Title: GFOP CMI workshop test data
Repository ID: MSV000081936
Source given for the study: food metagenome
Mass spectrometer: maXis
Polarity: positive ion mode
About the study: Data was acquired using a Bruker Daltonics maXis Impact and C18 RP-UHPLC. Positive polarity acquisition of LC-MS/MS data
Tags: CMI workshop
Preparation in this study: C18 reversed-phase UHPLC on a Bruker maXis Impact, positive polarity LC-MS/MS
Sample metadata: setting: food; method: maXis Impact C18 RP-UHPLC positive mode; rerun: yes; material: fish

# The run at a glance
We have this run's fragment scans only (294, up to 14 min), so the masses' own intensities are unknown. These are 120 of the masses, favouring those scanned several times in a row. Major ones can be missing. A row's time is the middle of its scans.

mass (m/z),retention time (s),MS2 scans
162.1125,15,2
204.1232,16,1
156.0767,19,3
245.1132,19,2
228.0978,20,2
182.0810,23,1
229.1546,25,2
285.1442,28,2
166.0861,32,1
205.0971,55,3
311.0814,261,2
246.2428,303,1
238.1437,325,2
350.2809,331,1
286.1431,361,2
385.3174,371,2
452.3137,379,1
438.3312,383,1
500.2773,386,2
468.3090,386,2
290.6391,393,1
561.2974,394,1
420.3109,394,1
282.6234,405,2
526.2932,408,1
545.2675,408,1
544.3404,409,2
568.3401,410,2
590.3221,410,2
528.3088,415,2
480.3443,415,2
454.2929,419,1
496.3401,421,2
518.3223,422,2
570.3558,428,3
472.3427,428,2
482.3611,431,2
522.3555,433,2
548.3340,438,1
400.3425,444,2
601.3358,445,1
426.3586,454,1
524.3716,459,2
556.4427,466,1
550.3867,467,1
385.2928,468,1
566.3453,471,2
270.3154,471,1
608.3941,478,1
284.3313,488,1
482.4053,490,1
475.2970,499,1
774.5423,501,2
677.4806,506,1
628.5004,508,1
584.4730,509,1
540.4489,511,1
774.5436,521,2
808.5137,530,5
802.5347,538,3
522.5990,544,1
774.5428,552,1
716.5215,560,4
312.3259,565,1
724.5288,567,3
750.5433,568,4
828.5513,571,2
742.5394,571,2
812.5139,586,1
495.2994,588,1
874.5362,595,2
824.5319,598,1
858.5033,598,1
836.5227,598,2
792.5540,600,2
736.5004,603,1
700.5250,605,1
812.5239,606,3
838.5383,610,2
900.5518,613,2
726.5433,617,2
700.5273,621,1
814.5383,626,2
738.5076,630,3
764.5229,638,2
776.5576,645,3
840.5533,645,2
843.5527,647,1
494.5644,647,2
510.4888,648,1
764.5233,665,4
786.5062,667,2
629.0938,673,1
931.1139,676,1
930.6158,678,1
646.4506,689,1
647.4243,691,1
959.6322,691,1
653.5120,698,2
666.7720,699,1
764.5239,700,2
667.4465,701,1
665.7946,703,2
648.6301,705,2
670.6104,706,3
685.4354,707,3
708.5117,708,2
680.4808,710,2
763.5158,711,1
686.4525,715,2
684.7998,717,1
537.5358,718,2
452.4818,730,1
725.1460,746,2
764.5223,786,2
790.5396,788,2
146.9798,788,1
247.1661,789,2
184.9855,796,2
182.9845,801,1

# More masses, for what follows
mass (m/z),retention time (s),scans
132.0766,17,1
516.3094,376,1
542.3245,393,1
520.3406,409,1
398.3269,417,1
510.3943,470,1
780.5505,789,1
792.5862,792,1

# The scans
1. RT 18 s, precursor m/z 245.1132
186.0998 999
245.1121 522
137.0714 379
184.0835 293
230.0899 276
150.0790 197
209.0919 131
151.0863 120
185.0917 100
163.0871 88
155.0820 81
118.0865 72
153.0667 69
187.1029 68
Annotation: [M+H]+ of C10H16N2O5, probably Palythine, COC1=C(NCC(=O)O)CC(O)(CO)CC1=N. Estimated probability 0.81.
Peak assignments:
118.0865 C5H12NO2+ (C5H5NO3 lost)
137.0714 C7H9N2O+ (C3H8O4 lost)
150.0790 C8H10N2O+•
151.0863 C8H11N2O+ (C2H6O4 lost)
153.0667 C7H9N2O2+ (C3H8O3 lost)
155.0820 C7H11N2O2+ (C3H6O3 lost)
163.0871 C9H11N2O+
185.0917 C8H13N2O3+ from *NC1=C(OC)C(=N)CC(O)(CO)C1
209.0919 C10H13N2O3+ (2 H2O lost)
230.0899 C9H14N2O5+•
245.1121 precursor
Chance of each structure for C10H16N2O5 [M+H]+:
Palythine, COC1=C(NCC(=O)O)CC(O)(CO)CC1=N: 81%
not listed: 19%

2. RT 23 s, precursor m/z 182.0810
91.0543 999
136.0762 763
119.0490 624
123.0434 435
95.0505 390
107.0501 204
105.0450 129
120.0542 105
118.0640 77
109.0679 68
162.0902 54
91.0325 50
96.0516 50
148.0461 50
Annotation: C9H11NO3, seen as [M+H]+. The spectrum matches Tyrosine, NC(Cc1ccc(O)cc1)C(=O)O (MSI level 2). Could also be 3-Hydroxyphenylalanine (NC(Cc1cccc(O)c1)C(=O)O).
Peak assignments:
91.0543 C7H7+ (C2H5NO3 lost)
107.0501 C7H7O+ (C2H5NO2 lost)
119.0490 C8H7O+ (CH5NO2 lost)
123.0434 C7H7O2+ (C2H5NO lost)
136.0762 C8H10NO+ (CH2O2 lost)

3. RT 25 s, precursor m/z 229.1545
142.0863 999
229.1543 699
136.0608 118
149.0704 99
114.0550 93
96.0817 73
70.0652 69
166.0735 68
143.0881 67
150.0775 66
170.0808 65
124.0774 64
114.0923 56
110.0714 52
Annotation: [M]+ of C11H21N2O3, probably Tmap, CC(C(=O)N1CCCC1C(=O)[O-])[N+](C)(C)C. A better scan would help confirm this. Estimated probability 0.73.
Peak assignments:
70.0652 C4H8N+ pyrrolinium (proline/pyrrolidine immonium)
96.0817 C6H10N+ (C5H11NO3 lost)
114.0550 C5H8NO2+ (C6H13NO lost)
142.0863 C7H12NO2+ (C4H9NO lost)
149.0704 C8H9N2O+
170.0808 C8H12NO3+ (C3H9N lost)
229.1543 precursor
Chance of each structure for C11H20N2O3 [M]+:
Tmap, CC(C(=O)N1CCCC1C(=O)[O-])[N+](C)(C)C: 73%
not listed: 27%

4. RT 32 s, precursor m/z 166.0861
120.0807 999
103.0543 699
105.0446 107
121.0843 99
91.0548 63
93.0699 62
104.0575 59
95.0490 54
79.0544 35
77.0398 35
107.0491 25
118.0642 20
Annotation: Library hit: Phenylalanine; C9H11NO2; [M+H]+; O=C(O)C(N)Cc1ccccc1.
Peak assignments:
79.0544 C6H7+ from *c1ccccc1
91.0548 C7H7+ benzyl/tropylium
93.0699 C7H9+ from *Cc1ccccc1
95.0490 C6H7O+ (C3H5NO lost)
103.0543 C8H7+ (CH5NO2 lost)
118.0642 C8H8N+ (CH4O2 lost)
120.0807 C8H10N+ phenylalanine immonium

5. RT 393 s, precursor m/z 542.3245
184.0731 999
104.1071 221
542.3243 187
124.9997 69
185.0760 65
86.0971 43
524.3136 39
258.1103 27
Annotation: LPC 20:5, C28H48NO7P, [M+H]+; lysophosphatidylcholine by its class-specific fragments. Double-bond position and branching are not determined.
Peak assignments:
86.0971 C5H12N+
104.1071 C5H14NO+
124.9997 C2H6O4P+
542.3243 precursor

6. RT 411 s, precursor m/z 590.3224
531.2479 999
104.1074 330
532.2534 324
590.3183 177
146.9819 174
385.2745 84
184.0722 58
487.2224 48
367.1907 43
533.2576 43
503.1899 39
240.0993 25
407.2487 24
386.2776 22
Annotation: A weak lead: LPC 22:6, C30H50NO7P, [M+Na]+. Estimated probability 0.63.
Peak assignments:
104.1074 C5H14NO+
146.9819 C2H5NaO4P+
385.2745 C25H37O3+
487.2224 C25H37NaO6P+ (C5H13NO lost)
531.2479 C27H41NaO7P+ (C3H9N lost)
590.3183 precursor

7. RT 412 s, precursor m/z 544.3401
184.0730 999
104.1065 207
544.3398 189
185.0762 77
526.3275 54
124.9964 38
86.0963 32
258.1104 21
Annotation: Fragments are those of a lysophosphatidylcholine. Mass fits LPC 20:4, C28H50NO7P, as [M+H]+.
Peak assignments:
104.1065 C5H14NO+
526.3275 C28H49NO6P+ (H2O lost)
544.3398 precursor

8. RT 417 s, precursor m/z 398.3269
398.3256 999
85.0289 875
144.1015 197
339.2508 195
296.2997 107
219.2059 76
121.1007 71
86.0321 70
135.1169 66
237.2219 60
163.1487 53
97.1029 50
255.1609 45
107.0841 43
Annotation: Level 3: CAR 16:1 | C23H43NO4 | [M+H]+.
Peak assignments:
85.0289 C4H5O2+
121.1007 C9H13+
135.1169 C10H15+
144.1015 C7H14NO2+
163.1487 C12H19+
237.2219 C16H29O+ (C7H15NO3 lost)
398.3256 precursor

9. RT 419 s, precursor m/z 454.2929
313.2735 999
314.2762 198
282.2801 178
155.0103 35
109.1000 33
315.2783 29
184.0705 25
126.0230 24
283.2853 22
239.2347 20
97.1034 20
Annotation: Level 3: LPE 16:0 | C21H44NO7P | [M+H]+.
Peak assignments:
282.2801 C18H36NO+ (C3H9O6P lost)
313.2735 C19H37O3+ (C2H8NO4P lost)

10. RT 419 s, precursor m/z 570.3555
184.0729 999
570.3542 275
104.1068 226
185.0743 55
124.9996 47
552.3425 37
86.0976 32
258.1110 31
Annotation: Lipid: LPC 22:5 (C30H52NO7P, [M+H]+). Double-bond position and branching are not determined.
Peak assignments:
104.1068 C5H14NO+
124.9996 C2H6O4P+
570.3542 precursor

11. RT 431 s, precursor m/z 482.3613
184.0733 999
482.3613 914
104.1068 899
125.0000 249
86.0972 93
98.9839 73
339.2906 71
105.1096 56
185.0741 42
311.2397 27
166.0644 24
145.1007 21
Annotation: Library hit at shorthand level: LPC O-16:0 | C24H52NO6P | [M+H]+. Branching and the place of the chain on the backbone are not determined.
Peak assignments:
86.0972 C5H12N+
98.9839 H4O4P+
104.1068 C5H14NO+
125.0000 C2H6O4P+
482.3613 precursor

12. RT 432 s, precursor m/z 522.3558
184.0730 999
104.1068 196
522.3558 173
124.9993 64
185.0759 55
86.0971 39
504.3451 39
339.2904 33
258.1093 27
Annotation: [M+H]+ of LPC 18:1, C26H52NO7P (rule-based lipid annotation).
Peak assignments:
104.1068 C5H14NO+
124.9993 C2H6O4P+
522.3558 precursor

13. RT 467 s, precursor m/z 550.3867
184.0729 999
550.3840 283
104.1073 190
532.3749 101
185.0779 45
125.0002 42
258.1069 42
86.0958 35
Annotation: LPC 20:1, C28H56NO7P, [M+H]+; lysophosphatidylcholine by its class-specific fragments.
Peak assignments:
104.1073 C5H14NO+
125.0002 C2H6O4P+
532.3749 C28H55NO6P+ (H2O lost)
550.3840 precursor

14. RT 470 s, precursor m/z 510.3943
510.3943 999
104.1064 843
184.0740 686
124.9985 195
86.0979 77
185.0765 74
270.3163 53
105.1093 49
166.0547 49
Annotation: Likely the lipid LPC O-18:0 (C26H56NO6P, [M+H]+). Estimated probability 0.77.
Peak assignments:
104.1064 C5H14NO+
270.3163 C18H40N+
510.3943 precursor

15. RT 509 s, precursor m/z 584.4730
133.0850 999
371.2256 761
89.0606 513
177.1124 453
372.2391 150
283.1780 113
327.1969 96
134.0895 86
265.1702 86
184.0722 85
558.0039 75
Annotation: [M+NH4]+ of C30H62O9; a weak lead is CCCCCCCCCCCCCCOCCOCCOCCOCCOCCOCCOCCOCCO or something close to it. Estimated probability 0.58. Likely class: Organooxygen compounds.
Peak assignments:
89.0606 C4H9O2+
133.0850 C6H13O3+
177.1124 C8H17O4+
283.1780 C15H25NO4+•
371.2256 C16H35O9+

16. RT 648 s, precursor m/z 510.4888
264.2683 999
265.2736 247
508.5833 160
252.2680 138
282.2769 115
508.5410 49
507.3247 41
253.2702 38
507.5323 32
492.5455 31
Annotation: The fragments point to ceramide: Cer 18:1;O2/14:0, C32H63NO3, [M+H]+.
Peak assignments:
252.2680 C17H34N+
264.2683 C18H34N+

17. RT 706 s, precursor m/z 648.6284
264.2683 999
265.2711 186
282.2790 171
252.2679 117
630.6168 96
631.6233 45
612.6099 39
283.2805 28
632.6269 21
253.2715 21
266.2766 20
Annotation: Cer 18:1;O2/24:1, C42H81NO3, [M+H]+; ceramide by its class-specific fragments. Double-bond positions are not determined.
Peak assignments:
252.2679 C17H34N+
264.2683 C18H34N+
282.2790 C18H36NO+
630.6168 C42H80NO2+ (H2O lost)

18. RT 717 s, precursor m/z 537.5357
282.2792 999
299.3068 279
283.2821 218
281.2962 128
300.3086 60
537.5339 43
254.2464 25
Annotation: [M+H]+ of C34H68N2O2; a weak lead is N-[2-(hexadecanoylamino)ethyl]hexadecanamide, CCCCCCCCCCCCCCCC(=O)NCCNC(=O)CCCCCCCCCCCCCCC or something close to it. Estimated probability 0.68.
Peak assignments:
281.2962 C18H37N2+
282.2792 C18H36NO+
299.3068 C18H39N2O+
537.5339 precursor

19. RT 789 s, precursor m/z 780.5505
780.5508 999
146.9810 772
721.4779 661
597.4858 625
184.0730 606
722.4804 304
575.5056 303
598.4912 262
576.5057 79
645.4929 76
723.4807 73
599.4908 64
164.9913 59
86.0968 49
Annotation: A weak lead: PC 34:2, C42H80NO8P, [M+Na]+. Estimated probability 0.60.
Peak assignments:
86.0968 C5H12N+
146.9810 C2H5NaO4P+
164.9913 C2H7NaO5P+
721.4779 C39H71NaO8P+ (C3H9N lost)

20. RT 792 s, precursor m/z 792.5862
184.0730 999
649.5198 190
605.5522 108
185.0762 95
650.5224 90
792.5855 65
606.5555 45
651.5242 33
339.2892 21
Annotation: Lipid: PC O-38:6 (C46H82NO7P, [M+H]+). Only the total of carbons and double bonds is known.
Peak assignments:
605.5522 C39H73O4+ (C7H10NO3P lost)
792.5855 precursor

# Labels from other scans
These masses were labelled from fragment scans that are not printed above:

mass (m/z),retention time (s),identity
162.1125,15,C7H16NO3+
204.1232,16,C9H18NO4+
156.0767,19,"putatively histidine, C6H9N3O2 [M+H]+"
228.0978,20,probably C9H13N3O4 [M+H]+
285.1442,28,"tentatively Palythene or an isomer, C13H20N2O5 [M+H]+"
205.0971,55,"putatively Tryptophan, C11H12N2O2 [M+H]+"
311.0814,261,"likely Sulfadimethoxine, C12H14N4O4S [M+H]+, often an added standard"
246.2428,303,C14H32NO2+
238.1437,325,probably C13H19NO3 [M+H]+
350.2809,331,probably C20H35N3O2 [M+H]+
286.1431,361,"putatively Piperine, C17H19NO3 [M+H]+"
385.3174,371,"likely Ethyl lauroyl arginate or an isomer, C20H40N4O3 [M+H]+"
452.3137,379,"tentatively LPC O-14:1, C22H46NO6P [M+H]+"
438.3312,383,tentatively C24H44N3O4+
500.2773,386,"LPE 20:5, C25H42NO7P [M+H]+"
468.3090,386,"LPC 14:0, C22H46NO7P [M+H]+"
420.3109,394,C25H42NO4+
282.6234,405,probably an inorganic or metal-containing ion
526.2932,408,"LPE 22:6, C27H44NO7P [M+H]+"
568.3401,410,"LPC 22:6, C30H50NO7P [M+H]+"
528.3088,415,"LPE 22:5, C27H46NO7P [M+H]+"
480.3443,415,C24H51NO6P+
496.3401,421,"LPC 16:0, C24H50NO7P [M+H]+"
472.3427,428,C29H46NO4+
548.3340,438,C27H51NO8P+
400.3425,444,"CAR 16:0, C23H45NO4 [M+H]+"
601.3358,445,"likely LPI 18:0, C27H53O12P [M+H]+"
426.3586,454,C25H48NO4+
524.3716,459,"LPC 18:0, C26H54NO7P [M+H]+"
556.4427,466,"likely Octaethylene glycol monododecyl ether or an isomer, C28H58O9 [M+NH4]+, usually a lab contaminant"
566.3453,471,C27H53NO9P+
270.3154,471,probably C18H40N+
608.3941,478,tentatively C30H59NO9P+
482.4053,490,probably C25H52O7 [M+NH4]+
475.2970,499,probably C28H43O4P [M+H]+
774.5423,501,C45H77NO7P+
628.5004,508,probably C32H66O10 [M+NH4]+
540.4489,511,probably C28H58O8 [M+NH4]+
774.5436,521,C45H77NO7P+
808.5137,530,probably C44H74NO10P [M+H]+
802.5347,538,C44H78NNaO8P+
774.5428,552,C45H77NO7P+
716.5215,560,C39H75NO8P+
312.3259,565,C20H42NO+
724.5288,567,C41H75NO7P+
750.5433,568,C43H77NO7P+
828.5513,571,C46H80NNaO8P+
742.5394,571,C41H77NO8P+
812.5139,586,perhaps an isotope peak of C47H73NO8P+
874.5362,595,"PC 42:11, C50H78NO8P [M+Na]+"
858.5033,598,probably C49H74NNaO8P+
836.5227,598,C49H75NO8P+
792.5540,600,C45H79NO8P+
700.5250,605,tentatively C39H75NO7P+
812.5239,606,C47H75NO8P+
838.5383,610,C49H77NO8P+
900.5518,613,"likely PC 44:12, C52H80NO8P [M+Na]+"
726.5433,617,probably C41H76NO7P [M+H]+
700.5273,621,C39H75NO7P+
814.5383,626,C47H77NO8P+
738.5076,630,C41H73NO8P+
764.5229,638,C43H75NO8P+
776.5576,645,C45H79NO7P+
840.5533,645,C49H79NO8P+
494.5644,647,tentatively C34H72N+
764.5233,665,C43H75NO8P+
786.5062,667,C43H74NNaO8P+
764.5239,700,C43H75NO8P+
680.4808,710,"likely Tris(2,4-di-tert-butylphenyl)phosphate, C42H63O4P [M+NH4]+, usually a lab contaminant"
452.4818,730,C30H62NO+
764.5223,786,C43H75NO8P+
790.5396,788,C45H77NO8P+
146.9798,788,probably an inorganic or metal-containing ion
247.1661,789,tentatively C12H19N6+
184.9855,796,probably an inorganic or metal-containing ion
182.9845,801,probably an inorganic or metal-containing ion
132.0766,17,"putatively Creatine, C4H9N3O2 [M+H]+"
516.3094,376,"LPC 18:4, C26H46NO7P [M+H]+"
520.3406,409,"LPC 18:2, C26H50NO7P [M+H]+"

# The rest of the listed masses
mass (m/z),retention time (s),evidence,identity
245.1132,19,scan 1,"likely Palythine, C10H16N2O5 [M+H]+"
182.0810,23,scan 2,"putatively Tyrosine or an isomer, C9H11NO3 [M+H]+"
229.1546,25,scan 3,"likely Tmap, C11H21N2O3 [M]+"
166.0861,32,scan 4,"putatively Phenylalanine, C9H11NO2 [M+H]+"
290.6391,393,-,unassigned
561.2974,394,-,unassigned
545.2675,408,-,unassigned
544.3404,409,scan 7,"LPC 20:4, C28H50NO7P [M+H]+"
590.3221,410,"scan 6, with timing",probably [M+Na]+ of the molecule that gives 568.3401 (LPC 22:6)
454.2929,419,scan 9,"LPE 16:0, C21H44NO7P [M+H]+"
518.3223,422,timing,probably [M+Na]+ of the molecule that gives 496.3401 (LPC 16:0)
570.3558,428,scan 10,"LPC 22:5, C30H52NO7P [M+H]+"
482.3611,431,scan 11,"putatively LPC O-16:0, C24H52NO6P [M+H]+"
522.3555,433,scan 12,"LPC 18:1, C26H52NO7P [M+H]+"
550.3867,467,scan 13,"LPC 20:1, C28H56NO7P [M+H]+"
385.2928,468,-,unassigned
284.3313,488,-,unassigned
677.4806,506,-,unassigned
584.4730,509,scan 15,"tentatively CCCCCCCCCCCCCCOCCOCCOCCOCCOCCOCCOCCOCCO or an isomer, C30H62O9 [M+NH4]+, usually a lab contaminant"
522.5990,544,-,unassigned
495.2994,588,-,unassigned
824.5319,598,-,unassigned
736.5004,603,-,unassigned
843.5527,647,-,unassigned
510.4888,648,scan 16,"Cer 18:1;O2/14:0, C32H63NO3 [M+H]+"
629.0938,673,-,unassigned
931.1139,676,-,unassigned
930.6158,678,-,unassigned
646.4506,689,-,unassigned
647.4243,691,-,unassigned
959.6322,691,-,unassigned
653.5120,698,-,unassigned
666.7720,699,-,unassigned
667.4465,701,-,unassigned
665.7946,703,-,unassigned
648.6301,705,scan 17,"Cer 18:1;O2/24:1, C42H81NO3 [M+H]+"
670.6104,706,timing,probably [M+Na]+ of the molecule that gives 648.6301 (Cer 18:1;O2/24:1)
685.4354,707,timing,"probably [M+Na]+ of the molecule that gives 680.4808 (likely Tris(2,4-di-tert-butylphenyl)phosphate), usually a lab contaminant"
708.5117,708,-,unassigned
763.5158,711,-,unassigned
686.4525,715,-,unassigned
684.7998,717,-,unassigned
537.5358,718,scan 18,"tentatively N-[2-(hexadecanoylamino)ethyl]hexadecanamide or an isomer, C34H68N2O2 [M+H]+, usually a lab contaminant"
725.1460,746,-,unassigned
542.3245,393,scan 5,"LPC 20:5, C28H48NO7P [M+H]+"
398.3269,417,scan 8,"CAR 16:1, C23H43NO4 [M+H]+"
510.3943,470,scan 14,"likely LPC O-18:0, C26H56NO6P [M+H]+"
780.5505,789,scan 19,"tentatively PC 34:2, C42H80NO8P [M+Na]+"
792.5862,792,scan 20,"PC O-38:6, C46H82NO7P [M+H]+"

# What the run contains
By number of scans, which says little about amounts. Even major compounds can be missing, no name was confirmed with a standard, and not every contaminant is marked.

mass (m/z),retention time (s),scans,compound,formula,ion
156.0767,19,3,putatively histidine,C6H9N3O2,[M+H]+
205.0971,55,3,putatively Tryptophan,C11H12N2O2,[M+H]+
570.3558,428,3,LPC 22:5,C30H52NO7P,[M+H]+
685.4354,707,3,"likely Tris(2,4-di-tert-butylphenyl)phosphate, usually a lab contaminant",C42H63O4P,probably [M+Na]+
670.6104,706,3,Cer 18:1;O2/24:1,C42H81NO3,probably [M+Na]+
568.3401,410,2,LPC 22:6,C30H50NO7P,[M+H]+
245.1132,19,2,likely Palythine,C10H16N2O5,[M+H]+
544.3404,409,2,LPC 20:4,C28H50NO7P,[M+H]+
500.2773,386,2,LPE 20:5,C25H42NO7P,[M+H]+
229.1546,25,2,likely Tmap,C11H21N2O3,[M]+
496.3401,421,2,LPC 16:0,C24H50NO7P,[M+H]+
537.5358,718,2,"tentatively N-[2-(hexadecanoylamino)ethyl]hexadecanamide or an isomer, usually a lab contaminant",C34H68N2O2,[M+H]+
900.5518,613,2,likely PC 44:12,C52H80NO8P,[M+Na]+
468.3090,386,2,LPC 14:0,C22H46NO7P,[M+H]+
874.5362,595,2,PC 42:11,C50H78NO8P,[M+Na]+
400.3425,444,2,CAR 16:0,C23H45NO4,[M+H]+
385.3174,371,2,likely Ethyl lauroyl arginate or an isomer,C20H40N4O3,[M+H]+
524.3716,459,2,LPC 18:0,C26H54NO7P,[M+H]+
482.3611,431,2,putatively LPC O-16:0,C24H52NO6P,[M+H]+
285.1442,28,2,tentatively Palythene or an isomer,C13H20N2O5,[M+H]+
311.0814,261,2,"likely Sulfadimethoxine, often an added standard",C12H14N4O4S,[M+H]+
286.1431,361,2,putatively Piperine,C17H19NO3,[M+H]+
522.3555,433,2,LPC 18:1,C26H52NO7P,[M+H]+
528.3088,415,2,LPE 22:5,C27H46NO7P,[M+H]+
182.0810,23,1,putatively Tyrosine or an isomer,C9H11NO3,[M+H]+
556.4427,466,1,"likely Octaethylene glycol monododecyl ether or an isomer, usually a lab contaminant",C28H58O9,[M+NH4]+
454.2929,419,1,LPE 16:0,C21H44NO7P,[M+H]+
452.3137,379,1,tentatively LPC O-14:1,C22H46NO6P,[M+H]+
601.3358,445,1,likely LPI 18:0,C27H53O12P,[M+H]+
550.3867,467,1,LPC 20:1,C28H56NO7P,[M+H]+
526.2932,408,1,LPE 22:6,C27H44NO7P,[M+H]+
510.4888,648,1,Cer 18:1;O2/14:0,C32H63NO3,[M+H]+
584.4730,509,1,"tentatively CCCCCCCCCCCCCCOCCOCCOCCOCCOCCOCCOCCOCCO or an isomer, usually a lab contaminant",C30H62O9,[M+NH4]+
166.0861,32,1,putatively Phenylalanine,C9H11NO2,[M+H]+
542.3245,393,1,LPC 20:5,C28H48NO7P,[M+H]+
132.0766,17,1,putatively Creatine,C4H9N3O2,[M+H]+
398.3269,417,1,CAR 16:1,C23H43NO4,[M+H]+
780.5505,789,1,tentatively PC 34:2,C42H80NO8P,[M+Na]+
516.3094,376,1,LPC 18:4,C26H46NO7P,[M+H]+
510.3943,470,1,likely LPC O-18:0,C26H56NO6P,[M+H]+
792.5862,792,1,PC O-38:6,C46H82NO7P,[M+H]+
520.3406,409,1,LPC 18:2,C26H50NO7P,[M+H]+